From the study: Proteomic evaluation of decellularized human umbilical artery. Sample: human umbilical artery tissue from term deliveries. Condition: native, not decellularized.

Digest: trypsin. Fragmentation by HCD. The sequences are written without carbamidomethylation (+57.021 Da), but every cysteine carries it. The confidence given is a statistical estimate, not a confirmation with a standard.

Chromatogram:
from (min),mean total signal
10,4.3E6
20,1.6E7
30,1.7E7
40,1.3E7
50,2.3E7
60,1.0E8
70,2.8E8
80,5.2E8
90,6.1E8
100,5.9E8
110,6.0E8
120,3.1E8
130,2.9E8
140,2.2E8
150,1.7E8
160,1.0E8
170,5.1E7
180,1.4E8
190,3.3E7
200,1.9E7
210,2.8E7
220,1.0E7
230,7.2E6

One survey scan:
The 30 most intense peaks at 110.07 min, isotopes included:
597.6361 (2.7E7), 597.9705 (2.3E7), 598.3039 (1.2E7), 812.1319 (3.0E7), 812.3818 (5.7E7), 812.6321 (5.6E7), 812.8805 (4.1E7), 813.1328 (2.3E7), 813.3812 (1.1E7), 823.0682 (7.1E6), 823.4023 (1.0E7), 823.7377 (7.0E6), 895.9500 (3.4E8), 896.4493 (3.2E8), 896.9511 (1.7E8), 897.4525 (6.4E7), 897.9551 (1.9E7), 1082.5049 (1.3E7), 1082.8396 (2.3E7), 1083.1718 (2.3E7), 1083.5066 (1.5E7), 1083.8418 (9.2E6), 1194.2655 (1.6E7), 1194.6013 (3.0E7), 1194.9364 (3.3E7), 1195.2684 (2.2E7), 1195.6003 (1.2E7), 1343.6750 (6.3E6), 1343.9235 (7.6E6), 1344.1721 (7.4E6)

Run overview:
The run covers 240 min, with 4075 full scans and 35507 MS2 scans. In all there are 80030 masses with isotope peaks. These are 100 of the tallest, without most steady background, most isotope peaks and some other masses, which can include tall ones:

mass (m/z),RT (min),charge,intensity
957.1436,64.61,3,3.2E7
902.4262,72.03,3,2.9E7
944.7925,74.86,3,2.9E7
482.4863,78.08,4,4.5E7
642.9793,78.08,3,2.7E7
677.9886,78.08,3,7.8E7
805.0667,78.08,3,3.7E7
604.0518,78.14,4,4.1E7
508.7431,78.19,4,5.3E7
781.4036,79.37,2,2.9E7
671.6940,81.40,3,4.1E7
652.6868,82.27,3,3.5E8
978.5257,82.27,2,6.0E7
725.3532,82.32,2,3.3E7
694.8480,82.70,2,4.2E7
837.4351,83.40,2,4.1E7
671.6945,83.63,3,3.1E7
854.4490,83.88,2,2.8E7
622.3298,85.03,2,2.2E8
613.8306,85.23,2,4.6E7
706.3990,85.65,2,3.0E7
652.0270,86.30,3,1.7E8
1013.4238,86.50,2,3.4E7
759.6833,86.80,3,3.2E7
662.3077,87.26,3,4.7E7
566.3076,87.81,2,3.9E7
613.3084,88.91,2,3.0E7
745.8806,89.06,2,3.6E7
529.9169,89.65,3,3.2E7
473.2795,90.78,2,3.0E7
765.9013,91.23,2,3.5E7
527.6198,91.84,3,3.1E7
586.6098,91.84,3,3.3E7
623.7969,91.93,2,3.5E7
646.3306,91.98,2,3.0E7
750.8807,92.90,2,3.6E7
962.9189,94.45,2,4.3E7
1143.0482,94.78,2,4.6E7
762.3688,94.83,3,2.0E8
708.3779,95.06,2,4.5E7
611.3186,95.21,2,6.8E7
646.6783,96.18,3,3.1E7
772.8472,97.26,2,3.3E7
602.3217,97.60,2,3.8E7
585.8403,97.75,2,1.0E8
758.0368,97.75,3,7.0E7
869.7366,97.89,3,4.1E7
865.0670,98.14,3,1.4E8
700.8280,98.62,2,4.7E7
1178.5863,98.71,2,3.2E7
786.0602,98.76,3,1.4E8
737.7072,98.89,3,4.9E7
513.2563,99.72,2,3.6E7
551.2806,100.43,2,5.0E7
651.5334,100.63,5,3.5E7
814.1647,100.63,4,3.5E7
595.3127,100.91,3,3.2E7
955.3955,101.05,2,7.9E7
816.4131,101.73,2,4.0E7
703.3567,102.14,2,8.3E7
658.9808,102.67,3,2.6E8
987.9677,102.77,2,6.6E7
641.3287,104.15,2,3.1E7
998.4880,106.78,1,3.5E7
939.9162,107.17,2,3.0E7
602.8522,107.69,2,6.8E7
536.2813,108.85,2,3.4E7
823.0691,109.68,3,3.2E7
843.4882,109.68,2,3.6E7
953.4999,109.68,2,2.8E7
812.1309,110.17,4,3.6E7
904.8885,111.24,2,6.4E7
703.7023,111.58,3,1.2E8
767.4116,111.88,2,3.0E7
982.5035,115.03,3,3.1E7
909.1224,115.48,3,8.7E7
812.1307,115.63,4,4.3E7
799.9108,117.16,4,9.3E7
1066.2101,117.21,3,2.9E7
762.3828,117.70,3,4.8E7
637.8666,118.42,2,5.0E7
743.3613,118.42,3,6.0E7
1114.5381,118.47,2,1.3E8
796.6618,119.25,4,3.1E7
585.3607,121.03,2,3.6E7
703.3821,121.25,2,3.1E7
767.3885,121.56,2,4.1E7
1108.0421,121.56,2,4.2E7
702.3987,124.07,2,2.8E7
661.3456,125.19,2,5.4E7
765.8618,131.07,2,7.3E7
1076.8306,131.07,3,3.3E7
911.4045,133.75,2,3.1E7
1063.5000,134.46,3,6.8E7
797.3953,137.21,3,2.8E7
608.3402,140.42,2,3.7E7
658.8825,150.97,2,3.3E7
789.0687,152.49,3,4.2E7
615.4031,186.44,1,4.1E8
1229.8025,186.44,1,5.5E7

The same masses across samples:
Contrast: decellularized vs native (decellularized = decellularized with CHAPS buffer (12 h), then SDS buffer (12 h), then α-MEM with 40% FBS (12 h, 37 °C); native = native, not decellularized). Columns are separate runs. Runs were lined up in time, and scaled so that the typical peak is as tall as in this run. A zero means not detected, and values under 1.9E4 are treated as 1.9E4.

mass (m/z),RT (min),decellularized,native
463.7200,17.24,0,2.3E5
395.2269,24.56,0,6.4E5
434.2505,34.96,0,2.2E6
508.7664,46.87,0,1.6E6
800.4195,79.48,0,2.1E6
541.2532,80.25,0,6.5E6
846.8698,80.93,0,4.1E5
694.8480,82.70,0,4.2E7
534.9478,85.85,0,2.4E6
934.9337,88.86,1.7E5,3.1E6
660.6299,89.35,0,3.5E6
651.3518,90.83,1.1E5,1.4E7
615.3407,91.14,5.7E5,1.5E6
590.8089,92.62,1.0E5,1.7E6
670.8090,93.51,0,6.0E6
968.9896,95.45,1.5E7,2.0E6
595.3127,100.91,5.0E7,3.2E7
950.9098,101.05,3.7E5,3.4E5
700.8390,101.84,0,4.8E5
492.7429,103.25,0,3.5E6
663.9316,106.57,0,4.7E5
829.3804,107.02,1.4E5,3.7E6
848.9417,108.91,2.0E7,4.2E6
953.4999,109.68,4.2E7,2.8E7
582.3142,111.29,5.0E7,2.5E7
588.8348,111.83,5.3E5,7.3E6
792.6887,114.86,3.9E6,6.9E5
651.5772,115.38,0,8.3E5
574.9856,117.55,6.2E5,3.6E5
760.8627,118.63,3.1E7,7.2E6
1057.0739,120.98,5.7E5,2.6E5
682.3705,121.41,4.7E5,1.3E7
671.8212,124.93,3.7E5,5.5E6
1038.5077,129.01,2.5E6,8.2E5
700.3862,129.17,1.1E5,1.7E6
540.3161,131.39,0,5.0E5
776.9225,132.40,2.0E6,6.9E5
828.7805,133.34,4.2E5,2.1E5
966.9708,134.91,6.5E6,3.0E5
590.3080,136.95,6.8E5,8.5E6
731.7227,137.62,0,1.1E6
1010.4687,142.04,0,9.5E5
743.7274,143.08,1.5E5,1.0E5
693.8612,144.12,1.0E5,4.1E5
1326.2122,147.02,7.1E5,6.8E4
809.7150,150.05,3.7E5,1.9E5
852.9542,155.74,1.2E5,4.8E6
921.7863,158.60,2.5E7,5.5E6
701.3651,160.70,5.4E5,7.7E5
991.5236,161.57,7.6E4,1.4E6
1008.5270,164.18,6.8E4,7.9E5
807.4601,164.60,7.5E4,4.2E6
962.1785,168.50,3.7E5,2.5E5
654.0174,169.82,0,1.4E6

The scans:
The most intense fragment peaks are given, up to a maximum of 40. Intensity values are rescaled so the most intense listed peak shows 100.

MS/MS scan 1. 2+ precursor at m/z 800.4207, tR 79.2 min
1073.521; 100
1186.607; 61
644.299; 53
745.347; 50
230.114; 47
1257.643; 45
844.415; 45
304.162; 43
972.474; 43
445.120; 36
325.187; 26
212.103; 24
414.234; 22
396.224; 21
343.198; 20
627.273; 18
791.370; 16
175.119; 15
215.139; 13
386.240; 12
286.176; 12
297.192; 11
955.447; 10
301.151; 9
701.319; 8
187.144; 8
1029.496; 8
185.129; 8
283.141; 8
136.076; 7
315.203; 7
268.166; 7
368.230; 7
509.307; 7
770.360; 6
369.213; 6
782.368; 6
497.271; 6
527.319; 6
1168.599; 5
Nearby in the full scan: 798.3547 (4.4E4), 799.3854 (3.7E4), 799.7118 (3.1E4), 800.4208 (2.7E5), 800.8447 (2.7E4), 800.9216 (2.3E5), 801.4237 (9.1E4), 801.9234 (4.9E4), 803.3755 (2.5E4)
Call: GATLALTQVTPQDER, 0.99
From: Cell surface glycoprotein MUC18 (MCAM, P43121)
Explained peaks:
mz,ion
175.119,y1
304.162,y2
644.299,y5
745.347,y6
844.415,y7
972.474,y8
1073.521,y9
1186.607,y10
1257.643,y11
230.114,b3
343.198,b4
414.234,b5
527.319,b6
627.273,y5-NH3
955.447,y8-NH3
1168.599,y10-H2O
212.103,b3-H2O
325.187,b4-H2O
396.224,b5-H2O
509.307,b6-H2O
315.203,a4
386.240,a5
185.129,int LA
187.144,int TL-CO
215.139,int TL
268.166,int ATL-H2O
286.176,int ATL

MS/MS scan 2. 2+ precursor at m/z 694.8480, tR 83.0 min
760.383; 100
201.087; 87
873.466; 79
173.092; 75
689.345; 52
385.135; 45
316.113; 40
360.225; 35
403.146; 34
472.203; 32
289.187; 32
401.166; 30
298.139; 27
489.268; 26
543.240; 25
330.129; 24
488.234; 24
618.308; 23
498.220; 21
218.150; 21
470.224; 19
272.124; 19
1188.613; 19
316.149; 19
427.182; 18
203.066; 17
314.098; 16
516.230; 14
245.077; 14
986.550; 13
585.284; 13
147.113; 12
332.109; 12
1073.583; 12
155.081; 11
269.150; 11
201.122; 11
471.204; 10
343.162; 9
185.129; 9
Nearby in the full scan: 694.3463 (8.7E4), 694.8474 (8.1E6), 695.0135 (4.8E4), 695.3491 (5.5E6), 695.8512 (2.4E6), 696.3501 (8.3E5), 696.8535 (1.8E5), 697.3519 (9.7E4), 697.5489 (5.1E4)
Call: AEDSLLAAEEAAAK, 0.99
From: Isoform 6 of Tropomyosin alpha-1 chain (TPM1, P09493-6)
Explained peaks:
mz,ion
147.113,y1
218.150,y2
289.187,y3
360.225,y4
489.268,y5
618.308,y6
689.345,y7
760.383,y8
873.466,y9
986.550,y10
1073.583,y11
1188.613,y12
201.087,b2
316.113,b3
403.146,b4
516.230,b5
201.122,y2-NH3
385.135,b4-H2O
498.220,b5-H2O
173.092,a2
488.234,a5
185.129,int LA
203.066,int DS
245.077,int ED
272.124,int AAE
298.139,int DSL-H2O
314.098,int EDS-H2O
316.149,int DSL
330.129,int AEE
332.109,int EDS
343.162,int EAAA
401.166,int AAEE

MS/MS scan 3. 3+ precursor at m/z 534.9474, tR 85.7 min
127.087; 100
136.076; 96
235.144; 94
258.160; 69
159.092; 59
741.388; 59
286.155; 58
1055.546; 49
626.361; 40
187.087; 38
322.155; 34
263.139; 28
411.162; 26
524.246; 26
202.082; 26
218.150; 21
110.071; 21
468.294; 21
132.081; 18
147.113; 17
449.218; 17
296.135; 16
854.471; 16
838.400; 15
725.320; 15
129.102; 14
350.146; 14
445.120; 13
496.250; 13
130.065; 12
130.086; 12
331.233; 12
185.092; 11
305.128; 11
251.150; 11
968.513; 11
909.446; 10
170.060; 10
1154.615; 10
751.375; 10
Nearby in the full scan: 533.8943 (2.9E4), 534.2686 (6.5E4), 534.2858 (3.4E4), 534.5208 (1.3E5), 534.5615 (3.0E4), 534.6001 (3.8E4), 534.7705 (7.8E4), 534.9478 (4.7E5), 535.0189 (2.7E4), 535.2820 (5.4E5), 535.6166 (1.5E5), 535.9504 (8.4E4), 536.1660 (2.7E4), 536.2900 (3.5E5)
Call: VWYVSNIDGTHIAK, 0.99
From: Glucose-6-phosphate isomerase (GPI, P06744)
Explained peaks:
mz,ion
147.113,y1
218.150,y2
331.233,y3
468.294,y4
626.361,y6
741.388,y7
854.471,y8
968.513,y9
1055.546,y10
1154.615,y11
286.155,b2
449.218,b3
129.102,y1-H2O
130.086,y1-NH3
258.160,a2
202.082,int SN
235.144,int YV-CO
251.150,int HI
263.139,int YV
296.135,int GTH
411.162,int DGTH
110.071,immonium H
136.076,immonium Y
159.092,immonium W

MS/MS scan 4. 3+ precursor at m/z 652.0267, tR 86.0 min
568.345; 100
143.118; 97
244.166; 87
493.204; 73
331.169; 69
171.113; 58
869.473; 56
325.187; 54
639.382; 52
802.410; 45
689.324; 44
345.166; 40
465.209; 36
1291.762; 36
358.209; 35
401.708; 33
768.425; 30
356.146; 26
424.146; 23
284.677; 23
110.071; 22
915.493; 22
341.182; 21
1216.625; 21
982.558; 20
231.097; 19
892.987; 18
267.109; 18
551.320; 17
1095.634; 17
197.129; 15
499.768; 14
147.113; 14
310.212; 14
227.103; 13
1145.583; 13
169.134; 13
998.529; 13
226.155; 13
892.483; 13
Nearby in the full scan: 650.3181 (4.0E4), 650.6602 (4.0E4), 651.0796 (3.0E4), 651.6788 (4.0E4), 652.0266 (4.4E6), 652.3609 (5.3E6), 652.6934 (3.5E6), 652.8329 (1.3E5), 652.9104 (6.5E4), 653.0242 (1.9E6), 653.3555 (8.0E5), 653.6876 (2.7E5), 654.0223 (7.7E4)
Call: VAPEEHPVLLTEAPLNPK, 0.95
From: Actin, cytoplasmic 1 (ACTB, P60709) (or a close relative)
Explained peaks:
mz,ion
147.113,y1
244.166,y2
358.209,y3
568.345,y5
284.677,y5(2+)
639.382,y6
768.425,y7
869.473,y8
982.558,y9
1095.634,y10
1291.762,y12
892.483,y16(2+)
171.113,b2
226.155,y2-H2O
341.182,y3-NH3
551.320,y5-NH3
143.118,a2
169.134,int PV-CO
197.129,int PV
227.103,int PE
231.097,int TE
267.109,int EH
310.212,int PVL
325.187,int PLN
356.146,int PEE
493.204,int PEEH
689.324,int PEEHPV
110.071,immonium H
892.987,y16(2+) 13C

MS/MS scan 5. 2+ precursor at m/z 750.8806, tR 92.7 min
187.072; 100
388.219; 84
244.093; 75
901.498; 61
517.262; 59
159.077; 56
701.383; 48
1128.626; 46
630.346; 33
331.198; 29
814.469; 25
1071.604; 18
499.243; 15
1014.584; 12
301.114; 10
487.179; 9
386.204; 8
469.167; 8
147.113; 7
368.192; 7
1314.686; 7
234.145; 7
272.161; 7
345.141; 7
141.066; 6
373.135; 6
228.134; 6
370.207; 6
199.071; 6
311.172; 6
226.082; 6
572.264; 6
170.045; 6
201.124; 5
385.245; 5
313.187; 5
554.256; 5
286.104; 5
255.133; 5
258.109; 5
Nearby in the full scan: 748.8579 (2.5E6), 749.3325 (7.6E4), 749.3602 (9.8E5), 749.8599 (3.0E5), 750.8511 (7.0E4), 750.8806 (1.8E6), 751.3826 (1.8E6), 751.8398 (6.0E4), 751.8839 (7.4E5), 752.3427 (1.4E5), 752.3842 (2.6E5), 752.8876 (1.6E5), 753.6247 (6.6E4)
Call: DAGEGGLSLAIEGPSK, 0.99
From: Filamin-A (FLNA, P21333)
Explained peaks:
mz,ion
147.113,y1
234.145,y2
331.198,y3
388.219,y4
517.262,y5
630.346,y6
701.383,y7
814.469,y8
901.498,y9
1014.584,y10
1071.604,y11
1128.626,y12
1314.686,y14
187.072,b2
244.093,b3
373.135,b4
487.179,b6
313.187,y3-H2O
370.207,y4-H2O
226.082,b3-H2O
469.167,b6-H2O
159.077,a2
345.141,a4
201.124,int LS
228.134,int GGL
258.109,int AGE
272.161,int SLA
301.114,int GEGG
385.245,int LSLA

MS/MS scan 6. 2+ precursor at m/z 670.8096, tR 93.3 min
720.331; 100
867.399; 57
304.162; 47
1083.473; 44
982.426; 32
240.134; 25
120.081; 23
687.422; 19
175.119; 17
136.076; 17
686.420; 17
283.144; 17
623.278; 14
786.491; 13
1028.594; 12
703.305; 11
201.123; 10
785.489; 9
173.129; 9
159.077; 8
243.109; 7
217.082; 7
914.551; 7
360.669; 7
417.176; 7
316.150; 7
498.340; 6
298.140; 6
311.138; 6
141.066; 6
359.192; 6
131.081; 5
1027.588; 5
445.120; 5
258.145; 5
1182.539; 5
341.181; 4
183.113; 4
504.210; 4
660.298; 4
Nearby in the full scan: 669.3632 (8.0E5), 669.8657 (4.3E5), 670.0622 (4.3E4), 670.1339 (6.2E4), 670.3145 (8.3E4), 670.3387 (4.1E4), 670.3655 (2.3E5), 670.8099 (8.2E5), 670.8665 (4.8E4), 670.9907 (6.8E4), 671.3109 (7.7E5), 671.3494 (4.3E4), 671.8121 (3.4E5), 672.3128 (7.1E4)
Call: GTVTDFPGFDER, 0.99
From: Annexin A5 (ANXA5, P08758)
Explained peaks:
mz,ion
175.119,y1
304.162,y2
623.278,y5
720.331,y6
360.669,y6(2+)
867.399,y7
982.426,y8
1083.473,y9
1182.539,y10
159.077,b2
258.145,b3
359.192,b4
703.305,y6-NH3
141.066,b2-H2O
240.134,b3-H2O
341.181,b4-H2O
131.081,a2
173.129,int TV-CO
183.113,int TV-H2O
201.123,int TV
217.082,int TD
298.140,int VTD-H2O
316.150,int VTD
417.176,int DFPG
120.081,immonium F
Likely also present: FYNQVSTPLLR (2+), giving b2 311.138, y4 498.340, y6 686.420, y7 785.489, y9 1027.588

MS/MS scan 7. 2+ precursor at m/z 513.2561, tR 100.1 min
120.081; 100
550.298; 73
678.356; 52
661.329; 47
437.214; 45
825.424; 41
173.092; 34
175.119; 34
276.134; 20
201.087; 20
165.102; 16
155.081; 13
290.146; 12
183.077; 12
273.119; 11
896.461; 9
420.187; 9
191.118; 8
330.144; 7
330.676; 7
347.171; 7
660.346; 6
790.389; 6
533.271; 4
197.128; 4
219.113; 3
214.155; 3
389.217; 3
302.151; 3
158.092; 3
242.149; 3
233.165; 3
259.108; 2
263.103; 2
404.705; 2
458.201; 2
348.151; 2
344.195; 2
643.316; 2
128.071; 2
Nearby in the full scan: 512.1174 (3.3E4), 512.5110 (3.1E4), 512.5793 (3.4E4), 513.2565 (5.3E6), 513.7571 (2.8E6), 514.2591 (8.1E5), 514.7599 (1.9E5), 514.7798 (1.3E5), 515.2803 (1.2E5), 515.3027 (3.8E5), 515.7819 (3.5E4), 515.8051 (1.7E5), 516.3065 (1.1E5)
Call: EAFQLFDR, 0.99
From: Myosin light polypeptide 6 (MYL6, P60660)
Explained peaks:
mz,ion
175.119,y1
290.146,y2
437.214,y3
550.298,y4
678.356,y5
825.424,y6
896.461,y7
201.087,b2
348.151,b3
158.092,y1-NH3
273.119,y2-NH3
420.187,y3-NH3
533.271,y4-NH3
660.346,y5-H2O
661.329,y5-NH3
330.676,y5-H2O(2+)
404.705,y6-NH3(2+)
183.077,b2-H2O
330.144,b3-H2O
458.201,b4-H2O
173.092,a2
191.118,int AF-CO
214.155,int QL-CO
219.113,int AF
242.149,int QL
263.103,int FD
276.134,int FQ
347.171,int AFQ
389.217,int FQL
120.081,immonium F

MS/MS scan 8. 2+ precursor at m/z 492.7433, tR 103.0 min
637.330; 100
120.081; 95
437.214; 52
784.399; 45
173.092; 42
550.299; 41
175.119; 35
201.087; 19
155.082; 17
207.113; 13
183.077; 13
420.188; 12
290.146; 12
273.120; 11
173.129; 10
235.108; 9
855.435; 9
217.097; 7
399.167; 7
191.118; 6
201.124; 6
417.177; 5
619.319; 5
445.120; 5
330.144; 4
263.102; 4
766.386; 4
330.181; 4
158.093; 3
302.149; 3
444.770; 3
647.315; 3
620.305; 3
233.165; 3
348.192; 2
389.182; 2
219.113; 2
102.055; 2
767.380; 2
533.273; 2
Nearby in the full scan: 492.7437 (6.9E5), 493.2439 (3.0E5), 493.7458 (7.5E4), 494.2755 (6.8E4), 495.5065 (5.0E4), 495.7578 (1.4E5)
Call: EAFSLFDR, 0.99
From: Myosin light chain 4 (MYL4, P12829)
Explained peaks:
mz,ion
175.119,y1
290.146,y2
437.214,y3
550.299,y4
637.330,y5
784.399,y6
855.435,y7
201.087,b2
158.093,y1-NH3
273.120,y2-NH3
420.188,y3-NH3
533.273,y4-NH3
619.319,y5-H2O
620.305,y5-NH3
766.386,y6-H2O
767.380,y6-NH3
183.077,b2-H2O
330.144,b3-H2O
417.177,b4-H2O
102.055,a1
173.092,a2
173.129,int SL-CO
191.118,int AF-CO
201.124,int SL
207.113,int FS-CO
217.097,int FS-H2O
219.113,int AF
235.108,int FS
263.102,int FD
330.181,int FSL-H2O
348.192,int FSL
120.081,immonium F

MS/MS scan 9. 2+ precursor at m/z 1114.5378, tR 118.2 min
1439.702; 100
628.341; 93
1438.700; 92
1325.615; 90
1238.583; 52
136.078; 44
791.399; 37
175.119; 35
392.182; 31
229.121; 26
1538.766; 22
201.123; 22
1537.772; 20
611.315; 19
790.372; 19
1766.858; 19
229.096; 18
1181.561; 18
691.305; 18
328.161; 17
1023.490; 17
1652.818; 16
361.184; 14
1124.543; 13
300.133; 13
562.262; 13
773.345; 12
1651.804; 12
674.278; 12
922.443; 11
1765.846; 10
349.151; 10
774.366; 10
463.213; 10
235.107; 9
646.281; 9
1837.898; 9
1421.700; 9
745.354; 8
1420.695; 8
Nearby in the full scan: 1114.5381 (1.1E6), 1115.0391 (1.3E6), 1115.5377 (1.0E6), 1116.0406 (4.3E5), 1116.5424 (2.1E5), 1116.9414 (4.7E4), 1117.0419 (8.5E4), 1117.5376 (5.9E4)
Call: DLYANNVLSGGTTMYPGIADR, 0.99
From: Actin, aortic smooth muscle (ACTA2, P62736) (or a close relative)
Explained peaks:
mz,ion
175.119,y1
361.184,y3
628.341,y6
791.399,y7
922.443,y8
1023.490,y9
1124.543,y10
1181.561,y11
1238.583,y12
1325.615,y13
1438.700,y14
1537.772,y15
1651.804,y16
1765.846,y17
229.121,b2
392.182,b3
463.213,b4
691.305,b6
790.372,b7
611.315,y6-NH3
1420.695,y14-H2O
674.278,b6-NH3
773.345,b7-NH3
201.123,a2
235.107,int YA
300.133,int ANN
328.161,int NNV
349.151,int YAN
136.078,immonium Y
1421.700,y14-H2O 13C
1439.702,y14 13C
1538.766,y15 13C
1652.818,y16 13C
1766.858,y17 13C

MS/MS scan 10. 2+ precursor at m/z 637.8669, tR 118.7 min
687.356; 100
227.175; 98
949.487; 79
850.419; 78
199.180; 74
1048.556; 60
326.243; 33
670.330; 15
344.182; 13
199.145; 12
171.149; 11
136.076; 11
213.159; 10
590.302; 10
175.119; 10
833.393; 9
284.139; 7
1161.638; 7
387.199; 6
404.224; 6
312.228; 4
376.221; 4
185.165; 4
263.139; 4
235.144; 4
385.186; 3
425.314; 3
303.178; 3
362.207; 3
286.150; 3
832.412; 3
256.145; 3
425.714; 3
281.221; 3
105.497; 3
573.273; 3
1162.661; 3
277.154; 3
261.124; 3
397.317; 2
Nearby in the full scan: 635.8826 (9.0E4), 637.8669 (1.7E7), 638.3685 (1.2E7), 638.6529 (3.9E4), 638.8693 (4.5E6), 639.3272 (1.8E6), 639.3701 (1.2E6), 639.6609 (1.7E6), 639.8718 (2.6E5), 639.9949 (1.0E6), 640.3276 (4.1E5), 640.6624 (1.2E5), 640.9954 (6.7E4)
Call: LLVVYPWTQR, 0.99
From: Hemoglobin subunit gamma-2 (HBG2, P69892) (or a close relative)
Explained peaks:
mz,ion
175.119,y1
303.178,y2
404.224,y3
590.302,y4
687.356,y5
344.182,y5(2+)
850.419,y6
425.714,y6(2+)
949.487,y7
1048.556,y8
1161.638,y9
227.175,b2
326.243,b3
425.314,b4
286.150,y2-NH3
387.199,y3-NH3
573.273,y4-NH3
670.330,y5-NH3
832.412,y6-H2O
833.393,y6-NH3
199.180,a2
397.317,a4
171.149,int VV-CO
185.165,int LV-CO
199.145,int VV
213.159,int LV
235.144,int VY-CO
256.145,int PW-CO
261.124,int YP
263.139,int VY
284.139,int PW
312.228,int LVV
362.207,int VVY
385.186,int PWT
136.076,immonium Y

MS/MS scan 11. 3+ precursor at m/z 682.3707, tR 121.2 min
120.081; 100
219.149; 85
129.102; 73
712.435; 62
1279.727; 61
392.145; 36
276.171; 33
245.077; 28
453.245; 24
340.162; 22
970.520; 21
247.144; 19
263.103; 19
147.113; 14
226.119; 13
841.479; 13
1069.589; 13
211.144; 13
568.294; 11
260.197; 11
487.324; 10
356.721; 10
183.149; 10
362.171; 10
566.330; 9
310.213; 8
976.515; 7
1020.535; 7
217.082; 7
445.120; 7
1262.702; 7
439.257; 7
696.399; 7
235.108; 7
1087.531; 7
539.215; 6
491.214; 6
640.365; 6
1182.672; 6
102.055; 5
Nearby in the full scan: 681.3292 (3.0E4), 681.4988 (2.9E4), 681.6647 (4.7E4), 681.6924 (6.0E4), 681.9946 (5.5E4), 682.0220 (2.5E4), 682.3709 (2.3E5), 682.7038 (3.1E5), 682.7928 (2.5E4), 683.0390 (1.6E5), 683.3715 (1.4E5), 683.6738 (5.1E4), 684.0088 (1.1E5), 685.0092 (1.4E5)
Call: VFDEFKPLVEEPQNLIK, 0.99
From: Albumin (ALB, P02768)
Explained peaks:
mz,ion
147.113,y1
260.197,y2
487.324,y4
712.435,y6
356.721,y6(2+)
841.479,y7
970.520,y8
1069.589,y9
1182.672,y10
1279.727,y11
640.365,y11(2+)
247.144,b2
362.171,b3
491.214,b4
976.515,b8
129.102,y1-H2O
1262.702,y11-NH3
219.149,a2
183.149,int PL-CO
211.144,int PL
217.082,int DE-CO
226.119,int PQ
235.108,int FD-CO
245.077,int DE
263.103,int FD
276.171,int FK
310.213,int PLV
340.162,int PQN
392.145,int FDE
439.257,int PLVE
453.245,int PQNL
539.215,int FDEF
566.330,int PQNLI
568.294,int PLVEE
102.055,immonium E
120.081,immonium F

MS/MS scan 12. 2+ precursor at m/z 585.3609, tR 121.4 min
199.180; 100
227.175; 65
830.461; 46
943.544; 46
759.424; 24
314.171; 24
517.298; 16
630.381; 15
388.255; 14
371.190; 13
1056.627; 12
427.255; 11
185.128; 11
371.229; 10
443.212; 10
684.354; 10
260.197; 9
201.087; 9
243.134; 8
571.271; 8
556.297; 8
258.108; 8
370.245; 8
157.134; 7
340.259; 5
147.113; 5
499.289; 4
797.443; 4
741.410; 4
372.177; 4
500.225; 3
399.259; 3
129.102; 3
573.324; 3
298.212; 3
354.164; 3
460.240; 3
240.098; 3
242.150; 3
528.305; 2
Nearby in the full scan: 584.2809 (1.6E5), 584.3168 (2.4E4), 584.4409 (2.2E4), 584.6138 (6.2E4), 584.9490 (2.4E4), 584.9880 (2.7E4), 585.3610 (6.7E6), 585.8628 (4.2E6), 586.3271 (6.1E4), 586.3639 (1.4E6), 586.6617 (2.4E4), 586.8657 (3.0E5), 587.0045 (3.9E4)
Call: ILLAELEQLK, 0.99
From: Vimentin (VIM, P08670)
Explained peaks:
mz,ion
147.113,y1
260.197,y2
388.255,y3
517.298,y4
630.381,y5
759.424,y6
830.461,y7
943.544,y8
1056.627,y9
227.175,b2
340.259,b3
129.102,y1-H2O
370.245,y3-H2O
371.229,y3-NH3
499.289,y4-H2O
741.410,y6-H2O
199.180,a2
157.134,int LA-CO
185.128,int LA
201.087,int AE
240.098,int EQ-H2O
242.150,int QL
243.134,int EL
258.108,int EQ
298.212,int LLA
314.171,int LAE
354.164,int ELE-H2O
371.190,int LEQ
372.177,int ELE
427.255,int LLAE
443.212,int AELE

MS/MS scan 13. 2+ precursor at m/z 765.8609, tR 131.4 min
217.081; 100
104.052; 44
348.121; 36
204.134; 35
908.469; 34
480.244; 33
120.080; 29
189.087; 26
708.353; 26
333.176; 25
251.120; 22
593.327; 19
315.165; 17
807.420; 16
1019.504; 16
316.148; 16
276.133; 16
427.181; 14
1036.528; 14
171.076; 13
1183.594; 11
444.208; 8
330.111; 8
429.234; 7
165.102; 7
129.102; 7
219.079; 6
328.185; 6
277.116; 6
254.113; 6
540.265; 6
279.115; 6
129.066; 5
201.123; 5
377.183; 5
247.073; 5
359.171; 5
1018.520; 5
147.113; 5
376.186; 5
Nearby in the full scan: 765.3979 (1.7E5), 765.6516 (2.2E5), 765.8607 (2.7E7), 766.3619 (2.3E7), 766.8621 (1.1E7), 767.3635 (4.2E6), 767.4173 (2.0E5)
Call: TDMFQTVDLFEGK, 0.99
From: Transgelin (TAGLN, Q01995)
Explained peaks:
mz,ion
147.113,y1
204.134,y2
333.176,y3
480.244,y4
593.327,y5
708.353,y6
807.420,y7
908.469,y8
1036.528,y9
1183.594,y10
217.081,b2
348.121,b3
129.102,y1-H2O
315.165,y3-H2O
316.148,y3-NH3
1018.520,y9-H2O
1019.504,y9-NH3
330.111,b3-H2O
189.087,a2
201.123,int TV
219.079,int DM-CO
247.073,int DM
251.120,int MF-CO
276.133,int FQ
277.116,int FE
279.115,int MF
328.185,int VDL
359.171,int FQT-H2O
376.186,int DLF
377.183,int FQT
429.234,int TVDL
444.208,int QTVD
104.052,immonium M
120.080,immonium F

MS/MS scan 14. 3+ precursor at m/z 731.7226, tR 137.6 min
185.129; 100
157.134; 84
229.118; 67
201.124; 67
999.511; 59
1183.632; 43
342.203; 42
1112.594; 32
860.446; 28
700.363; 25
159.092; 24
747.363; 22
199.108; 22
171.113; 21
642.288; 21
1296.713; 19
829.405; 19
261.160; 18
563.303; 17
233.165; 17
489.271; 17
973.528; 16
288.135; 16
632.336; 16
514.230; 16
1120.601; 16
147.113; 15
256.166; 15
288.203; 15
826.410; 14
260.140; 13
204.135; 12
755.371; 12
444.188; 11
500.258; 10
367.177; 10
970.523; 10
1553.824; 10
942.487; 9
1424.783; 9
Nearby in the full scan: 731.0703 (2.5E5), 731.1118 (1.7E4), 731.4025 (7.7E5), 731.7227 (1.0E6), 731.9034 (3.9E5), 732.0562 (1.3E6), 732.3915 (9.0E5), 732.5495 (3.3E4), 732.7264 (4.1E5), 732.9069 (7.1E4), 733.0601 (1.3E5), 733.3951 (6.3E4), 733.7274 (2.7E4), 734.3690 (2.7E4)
Call: ALAPTWEQLALGLEHSETVK, 0.99
From: Thioredoxin domain-containing protein 5 (TXNDC5, Q8NBS9)
Explained peaks:
mz,ion
147.113,y1
563.303,y5
700.363,y6
829.405,y7
942.487,y8
999.511,y9
500.258,y9(2+)
1112.594,y10
1183.632,y11
1296.713,y12
1424.783,y13
1553.824,y14
185.129,b2
256.166,b3
157.134,a2
171.113,int LG
199.108,int PT
201.124,int TV
260.140,int TW-CO
288.135,int TW
444.188,int WEQ
514.230,int PTWE
642.288,int PTWEQ
755.371,int PTWEQL
159.092,immonium W
Likely also present: DIIFLLDGSANVGK (2+), giving y2 204.135, b2 229.118, b3 342.203, b4 489.271, y7 632.336, y8 747.363, y9 860.446, y10 973.528, y11 1120.601

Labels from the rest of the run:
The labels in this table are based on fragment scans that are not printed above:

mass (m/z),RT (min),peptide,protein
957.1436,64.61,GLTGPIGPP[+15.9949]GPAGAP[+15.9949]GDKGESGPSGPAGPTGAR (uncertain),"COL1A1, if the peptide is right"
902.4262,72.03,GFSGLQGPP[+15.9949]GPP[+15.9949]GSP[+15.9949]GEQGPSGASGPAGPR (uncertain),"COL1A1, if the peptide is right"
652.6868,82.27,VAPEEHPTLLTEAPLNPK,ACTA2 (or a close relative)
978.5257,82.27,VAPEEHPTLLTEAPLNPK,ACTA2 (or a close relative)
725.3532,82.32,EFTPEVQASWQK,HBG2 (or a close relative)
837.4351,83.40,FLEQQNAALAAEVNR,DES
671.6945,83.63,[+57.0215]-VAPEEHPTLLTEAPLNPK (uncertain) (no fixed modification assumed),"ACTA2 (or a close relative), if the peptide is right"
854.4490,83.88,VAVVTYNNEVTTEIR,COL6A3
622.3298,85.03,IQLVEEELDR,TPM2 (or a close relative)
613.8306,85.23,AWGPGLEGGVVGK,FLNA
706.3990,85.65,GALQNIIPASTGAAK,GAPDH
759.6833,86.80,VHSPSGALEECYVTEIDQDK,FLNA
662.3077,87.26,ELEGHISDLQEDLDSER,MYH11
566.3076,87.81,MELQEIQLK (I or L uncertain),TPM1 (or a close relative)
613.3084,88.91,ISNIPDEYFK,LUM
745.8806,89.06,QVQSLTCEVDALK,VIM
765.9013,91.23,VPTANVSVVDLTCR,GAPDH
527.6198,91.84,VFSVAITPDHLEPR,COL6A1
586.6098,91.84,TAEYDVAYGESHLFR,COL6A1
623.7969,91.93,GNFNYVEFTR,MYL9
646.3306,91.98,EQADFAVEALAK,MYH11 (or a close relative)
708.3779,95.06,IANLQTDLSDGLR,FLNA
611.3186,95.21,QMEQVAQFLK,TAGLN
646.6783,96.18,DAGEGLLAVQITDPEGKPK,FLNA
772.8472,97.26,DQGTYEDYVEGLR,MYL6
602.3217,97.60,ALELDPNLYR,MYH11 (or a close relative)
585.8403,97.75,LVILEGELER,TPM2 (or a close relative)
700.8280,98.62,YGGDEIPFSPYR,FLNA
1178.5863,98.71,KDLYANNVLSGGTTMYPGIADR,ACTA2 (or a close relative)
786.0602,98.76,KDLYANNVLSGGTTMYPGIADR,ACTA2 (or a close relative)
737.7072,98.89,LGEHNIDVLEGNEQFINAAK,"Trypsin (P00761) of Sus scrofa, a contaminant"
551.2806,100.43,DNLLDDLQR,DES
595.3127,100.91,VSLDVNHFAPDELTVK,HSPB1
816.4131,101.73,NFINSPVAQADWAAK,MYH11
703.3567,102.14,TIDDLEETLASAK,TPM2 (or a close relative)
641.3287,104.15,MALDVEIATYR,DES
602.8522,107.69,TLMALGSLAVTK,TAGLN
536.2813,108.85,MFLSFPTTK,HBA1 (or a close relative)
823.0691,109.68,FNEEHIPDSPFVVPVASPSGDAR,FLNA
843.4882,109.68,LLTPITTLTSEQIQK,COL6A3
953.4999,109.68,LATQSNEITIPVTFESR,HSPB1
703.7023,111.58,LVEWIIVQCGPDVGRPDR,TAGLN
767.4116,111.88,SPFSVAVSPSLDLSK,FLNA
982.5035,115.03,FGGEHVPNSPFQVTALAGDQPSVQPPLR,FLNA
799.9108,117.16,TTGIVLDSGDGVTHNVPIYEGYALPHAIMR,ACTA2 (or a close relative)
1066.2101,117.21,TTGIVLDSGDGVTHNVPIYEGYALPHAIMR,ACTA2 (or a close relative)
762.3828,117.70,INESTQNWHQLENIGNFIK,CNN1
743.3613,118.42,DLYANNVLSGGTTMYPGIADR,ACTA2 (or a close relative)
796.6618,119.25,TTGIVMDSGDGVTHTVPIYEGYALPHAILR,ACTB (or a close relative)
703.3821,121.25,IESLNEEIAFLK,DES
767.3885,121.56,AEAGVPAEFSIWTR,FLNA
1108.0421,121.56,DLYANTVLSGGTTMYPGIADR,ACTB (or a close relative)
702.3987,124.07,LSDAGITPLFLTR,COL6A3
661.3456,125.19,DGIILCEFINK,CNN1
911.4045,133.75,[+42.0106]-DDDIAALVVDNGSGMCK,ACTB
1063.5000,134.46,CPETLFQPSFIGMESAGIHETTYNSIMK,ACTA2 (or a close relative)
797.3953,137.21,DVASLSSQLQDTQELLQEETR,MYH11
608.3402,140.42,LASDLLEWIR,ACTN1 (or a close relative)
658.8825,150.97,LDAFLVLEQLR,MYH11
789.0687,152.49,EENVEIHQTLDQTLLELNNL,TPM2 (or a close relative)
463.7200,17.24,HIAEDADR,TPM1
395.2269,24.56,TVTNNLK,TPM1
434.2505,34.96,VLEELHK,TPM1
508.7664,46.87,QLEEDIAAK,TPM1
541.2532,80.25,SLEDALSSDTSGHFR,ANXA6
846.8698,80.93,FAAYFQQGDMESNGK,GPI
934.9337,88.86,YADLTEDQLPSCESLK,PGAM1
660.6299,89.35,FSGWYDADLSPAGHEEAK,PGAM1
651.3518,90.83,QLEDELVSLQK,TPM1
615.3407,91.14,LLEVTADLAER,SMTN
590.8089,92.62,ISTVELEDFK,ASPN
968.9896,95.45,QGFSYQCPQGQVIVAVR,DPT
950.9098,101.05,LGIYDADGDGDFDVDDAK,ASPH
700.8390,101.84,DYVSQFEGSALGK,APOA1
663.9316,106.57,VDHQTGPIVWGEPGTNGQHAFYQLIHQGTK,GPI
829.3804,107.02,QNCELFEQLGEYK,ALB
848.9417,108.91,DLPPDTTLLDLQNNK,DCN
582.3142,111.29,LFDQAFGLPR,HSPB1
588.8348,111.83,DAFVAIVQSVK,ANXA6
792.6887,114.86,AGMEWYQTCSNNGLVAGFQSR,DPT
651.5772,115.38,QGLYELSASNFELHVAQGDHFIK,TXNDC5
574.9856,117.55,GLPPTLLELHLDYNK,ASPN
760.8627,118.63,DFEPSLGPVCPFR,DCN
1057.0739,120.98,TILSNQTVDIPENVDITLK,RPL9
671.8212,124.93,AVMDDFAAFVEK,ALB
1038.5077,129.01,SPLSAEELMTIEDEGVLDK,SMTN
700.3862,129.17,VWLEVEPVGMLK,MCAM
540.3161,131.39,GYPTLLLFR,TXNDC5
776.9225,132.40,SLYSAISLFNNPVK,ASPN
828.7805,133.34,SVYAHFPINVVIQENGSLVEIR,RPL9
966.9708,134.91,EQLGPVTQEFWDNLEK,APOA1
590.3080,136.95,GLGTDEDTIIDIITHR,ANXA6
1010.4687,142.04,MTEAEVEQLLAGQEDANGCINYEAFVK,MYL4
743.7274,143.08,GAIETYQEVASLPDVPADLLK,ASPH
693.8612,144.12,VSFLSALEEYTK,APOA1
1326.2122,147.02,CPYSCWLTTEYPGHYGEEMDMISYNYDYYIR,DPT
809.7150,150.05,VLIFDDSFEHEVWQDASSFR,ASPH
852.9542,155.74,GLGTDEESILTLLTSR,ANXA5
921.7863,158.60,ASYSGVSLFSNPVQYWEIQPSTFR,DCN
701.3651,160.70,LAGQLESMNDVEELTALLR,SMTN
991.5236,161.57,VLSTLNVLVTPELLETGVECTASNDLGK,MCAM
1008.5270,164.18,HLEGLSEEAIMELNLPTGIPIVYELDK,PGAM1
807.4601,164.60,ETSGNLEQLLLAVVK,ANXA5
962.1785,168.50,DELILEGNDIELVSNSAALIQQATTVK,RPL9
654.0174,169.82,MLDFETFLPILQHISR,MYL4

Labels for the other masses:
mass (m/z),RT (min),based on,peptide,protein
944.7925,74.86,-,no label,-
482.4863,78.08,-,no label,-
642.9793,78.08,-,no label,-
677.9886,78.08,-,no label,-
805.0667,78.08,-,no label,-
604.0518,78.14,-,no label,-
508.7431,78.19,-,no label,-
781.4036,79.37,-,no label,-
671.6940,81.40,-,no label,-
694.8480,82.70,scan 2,AEDSLLAAEEAAAK,TPM1
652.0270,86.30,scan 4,VAPEEHPVLLTEAPLNPK,ACTB (or a close relative)
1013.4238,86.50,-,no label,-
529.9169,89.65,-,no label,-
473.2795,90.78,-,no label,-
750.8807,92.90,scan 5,DAGEGGLSLAIEGPSK,FLNA
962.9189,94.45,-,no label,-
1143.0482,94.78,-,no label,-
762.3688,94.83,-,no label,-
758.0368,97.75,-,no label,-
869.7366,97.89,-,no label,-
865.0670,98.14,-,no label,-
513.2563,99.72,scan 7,EAFQLFDR,MYL6
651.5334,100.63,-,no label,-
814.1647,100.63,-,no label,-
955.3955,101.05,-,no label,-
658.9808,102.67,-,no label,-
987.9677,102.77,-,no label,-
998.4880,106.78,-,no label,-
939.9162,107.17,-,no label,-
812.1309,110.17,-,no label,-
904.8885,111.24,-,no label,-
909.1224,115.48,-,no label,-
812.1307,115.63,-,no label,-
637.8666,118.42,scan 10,LLVVYPWTQR,HBG2 (or a close relative)
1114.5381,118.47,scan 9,DLYANNVLSGGTTMYPGIADR,ACTA2 (or a close relative)
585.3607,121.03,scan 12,ILLAELEQLK,VIM
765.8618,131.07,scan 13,TDMFQTVDLFEGK,TAGLN
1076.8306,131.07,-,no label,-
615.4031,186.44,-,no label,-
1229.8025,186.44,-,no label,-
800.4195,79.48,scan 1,GATLALTQVTPQDER,MCAM
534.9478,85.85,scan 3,VWYVSNIDGTHIAK,GPI
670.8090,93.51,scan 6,GTVTDFPGFDER,ANXA5
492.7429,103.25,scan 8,EAFSLFDR,MYL4
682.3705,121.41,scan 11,VFDEFKPLVEEPQNLIK,ALB
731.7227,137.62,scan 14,ALAPTWEQLALGLEHSETVK,TXNDC5

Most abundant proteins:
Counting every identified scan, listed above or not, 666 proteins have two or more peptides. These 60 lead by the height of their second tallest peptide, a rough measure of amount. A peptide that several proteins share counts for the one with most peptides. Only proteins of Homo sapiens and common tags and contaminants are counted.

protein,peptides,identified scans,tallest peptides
"Actin, aortic smooth muscle (ACTA2, P62736)",51,1615,3.5E8 3.4E8 2.0E8
"Isoform 2 of Tropomyosin beta chain (TPM2, P07951-2) (or a close relative)",29,247,2.2E8 1.0E8 8.3E7
"Transgelin (TAGLN, Q01995)",26,214,1.2E8 7.3E7 6.8E7
"Calponin-1 (CNN1, P51911)",29,92,5.4E7 4.8E7 1.8E7
"Filamin-A (FLNA, P21333)",142,688,4.7E7 4.6E7 4.5E7
"Actin, cytoplasmic 1 (ACTB, P60709)",23,253,1.7E8 4.2E7 3.1E7
"Desmin (DES, P17661)",40,171,5.0E7 4.1E7 3.1E7
"Myosin-11 (MYH11, P35749)",127,401,4.7E7 4.0E7 3.8E7
"Tropomyosin alpha-1 chain (TPM1, P09493)",17,59,8.8E7 3.9E7 1.4E7
"Vimentin (VIM, P08670)",33,98,3.6E7 3.6E7 1.8E7
"Alpha-actinin-1 (ACTN1, P12814)",66,177,3.7E7 3.5E7 2.6E7
"Hemoglobin subunit alpha (HBA1, P69905)",12,65,3.9E7 3.4E7 1.0E7
"Hemoglobin subunit gamma-2 (HBG2, P69892)",11,40,5.0E7 3.3E7 2.4E7
"Myosin light polypeptide 6 (MYL6, P60660)",13,36,3.6E7 3.3E7 1.3E7
"Collagen alpha-1(VI) chain (COL6A1, P12109)",36,164,3.3E7 3.1E7 2.4E7
"Glyceraldehyde-3-phosphate dehydrogenase (GAPDH, P04406)",20,75,3.5E7 3.0E7 2.2E7
"Collagen alpha-1(I) chain (COL1A1, P02452)",26,84,3.2E7 2.9E7 6.5E6
"Collagen alpha-3(VI) chain (COL6A3, P12111)",133,434,3.6E7 2.8E7 2.8E7
"Heat shock protein beta-1 (HSPB1, P04792)",18,65,3.2E7 2.8E7 2.5E7
"Myosin regulatory light polypeptide 9 (MYL9, P24844)",11,45,3.5E7 2.7E7 1.4E7
"Cysteine and glycine-rich protein 1 (CSRP1, P21291)",17,58,2.5E7 2.4E7 2.2E7
"Collagen alpha-2(VI) chain (COL6A2, P12110)",26,104,2.3E7 1.8E7 1.8E7
"Collagen alpha-2(I) chain (COL1A2, P08123)",30,96,2.3E7 1.8E7 1.5E7
"Lumican (LUM, P51884)",15,50,3.0E7 1.7E7 1.4E7
"Fibronectin (FN1, P02751)",91,217,1.7E7 1.6E7 1.4E7
"Tubulin alpha-1A chain (TUBA1A, Q71U36) (or a close relative)",21,56,1.7E7 1.6E7 1.4E7
"Versican core protein (VCAN, P13611)",21,47,1.9E7 1.5E7 5.5E6
"Trypsin (P00761, Sus scrofa), a common contaminant",8,25,4.9E7 1.5E7 6.0E5
"Mimecan (OGN, P20774)",14,57,2.1E7 1.3E7 1.2E7
"Histone H2B type 1-D (H2BC5, P58876) (or a close relative)",8,20,1.8E7 1.3E7 5.2E5
"Alpha-actinin-4 (ACTN4, O43707)",40,97,1.3E7 1.2E7 9.5E6
"Protein-glutamine gamma-glutamyltransferase 2 (TGM2, P21980)",32,77,1.5E7 1.2E7 9.8E6
"Annexin A2 (ANXA2, P07355)",21,44,1.2E7 1.1E7 9.7E6
"Basement membrane-specific heparan sulfate proteoglycan core protein (HSPG2, P98160)",107,250,1.1E7 1.0E7 9.4E6
"Tubulin beta chain (TUBB, P07437)",26,54,1.0E7 1.0E7 8.0E6
"PDZ and LIM domain protein 7 (PDLIM7, Q9NR12)",15,32,1.1E7 1.0E7 8.7E6
"Prolargin (PRELP, P51888)",19,40,1.5E7 9.7E6 8.7E6
"Biglycan (BGN, P21810)",15,57,1.8E7 9.5E6 8.1E6
"Fibrinogen beta chain (FGB, P02675)",24,46,1.1E7 9.1E6 4.5E6
"Gelsolin (GSN, P06396)",32,70,8.9E6 8.4E6 6.3E6
"Amine oxidase [copper-containing] 3 (AOC3, Q16853)",22,63,1.0E7 8.3E6 6.4E6
"Albumin (ALB, P02768)",32,59,1.3E7 8.1E6 5.5E6
"Histone H4 (H4C1, P62805)",6,10,2.6E7 8.1E6 1.4E6
"Collagen alpha-1(III) chain (COL3A1, P02461)",21,50,8.3E6 8.0E6 4.7E6
"Destrin (DSTN, P60981)",6,13,1.2E7 7.9E6 3.4E6
"Vinculin (VCL, P18206)",45,117,9.0E6 7.6E6 6.5E6
"Annexin A6 (ANXA6, P08133)",28,51,8.5E6 7.3E6 6.6E6
"Caldesmon (CALD1, Q05682)",23,51,8.5E6 7.3E6 4.6E6
"Alpha-enolase (ENO1, P06733)",17,36,7.1E6 6.9E6 6.2E6
"Calmodulin-1 (CALM1, P0DP23)",6,8,7.3E6 6.8E6 1.0E6
"Annexin A1 (ANXA1, P04083)",16,34,7.5E6 6.3E6 5.4E6
"Fibrinogen gamma chain (FGG, P02679)",20,40,1.4E7 6.1E6 4.4E6
Immunoglobulin gamma-1 heavy chain (P0DOX5) (or a close relative),9,28,1.4E7 6.1E6 5.5E6
"Myosin regulatory light chain 12A (MYL12A, P19105) (or a close relative)",3,6,6.5E6 6.0E6 9.7E5
"Pyruvate kinase PKM (PKM, P14618)",24,45,5.8E6 5.8E6 4.2E6
"Myosin-9 (MYH9, P35579)",56,98,7.8E6 5.6E6 5.4E6
"Nidogen-1 (NID1, P14543)",31,43,6.2E6 5.5E6 4.6E6
"Prelamin-A/C (LMNA, P02545)",20,31,2.7E7 5.5E6 2.5E6
"Decorin (DCN, P07585)",11,30,7.2E6 5.5E6 4.2E6
"L-lactate dehydrogenase A chain (LDHA, P00338)",15,31,6.5E6 5.4E6 3.3E6

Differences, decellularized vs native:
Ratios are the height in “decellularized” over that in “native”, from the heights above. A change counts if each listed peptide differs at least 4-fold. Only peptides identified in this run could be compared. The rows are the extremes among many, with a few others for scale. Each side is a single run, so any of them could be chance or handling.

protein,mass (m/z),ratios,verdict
"Dermatopontin (DPT, Q07507)","968.9896, 792.6887, 1326.2122","7.5, 5.7, 10",more in decellularized
"Decorin (DCN, P07585)","760.8627, 921.7863, 848.9417","4.3, 4.5, 4.8",more in decellularized
"Large ribosomal subunit protein uL6 (RPL9, P32969)","1057.0739, 962.1785, 828.7805","2.2, 1.48, 2",not clearly different
"Asporin (ASPN, Q9BXN1)","590.8089, 776.9225, 574.9856","0.059, 2.9, 1.7",not clearly different
"Heat shock protein beta-1 (HSPB1, P04792)","595.3127, 953.4999, 582.3142","1.6, 1.5, 2",not clearly different
"Aspartyl/asparaginyl beta-hydroxylase (ASPH, Q12797)","950.9098, 809.7150, 743.7274","1.1, 1.9, 1.5",not clearly different
"Smoothelin (SMTN, P53814)","615.3407, 1038.5077, 701.3651","0.38, 3, 0.7",not clearly different
"Apolipoprotein A-I (APOA1, P02647)","700.8390, 693.8612, 966.9708","under 0.04, 0.24, 22",not clearly different
"Annexin A6 (ANXA6, P08133)","590.3080, 588.8348, 541.2532","0.08, 0.073, under 0.0029",less in decellularized
"Phosphoglycerate mutase 1 (PGAM1, P18669)","660.6299, 934.9337, 1008.5270","under 0.0054, 0.055, 0.086",less in decellularized
"Cell surface glycoprotein MUC18 (MCAM, P43121)","800.4195, 700.3862, 991.5236","under 0.009, 0.065, 0.054",less in decellularized
"Glucose-6-phosphate isomerase (GPI, P06744)","534.9478, 663.9316, 846.8698","under 0.0079, under 0.04, under 0.046","less in decellularized, where it was not detected"
"Albumin (ALB, P02768)","682.3705, 671.8212, 829.3804","0.036, 0.067, 0.038",less in decellularized
"Tropomyosin alpha-1 chain (TPM1, P09493)","651.3518, 395.2269, 463.7200","0.0079, under 0.03, under 0.083",less in decellularized
"Thioredoxin domain-containing protein 5 (TXNDC5, Q8NBS9)","731.7227, 651.5772, 540.3161","under 0.017, under 0.023, under 0.038","less in decellularized, where it was not detected"
"Annexin A5 (ANXA5, P08758)","670.8090, 852.9542, 807.4601","under 0.0032, 0.025, 0.018",less in decellularized
"Myosin light chain 4 (MYL4, P12829)","492.7429, 654.0174, 1010.4687","under 0.0054, under 0.014, under 0.02","less in decellularized, where it was not detected"
"Isoform 6 of Tropomyosin alpha-1 chain (TPM1, P09493-6)","694.8480, 434.2505, 508.7664","under 0.00045, under 0.0086, under 0.012","less in decellularized, where it was not detected"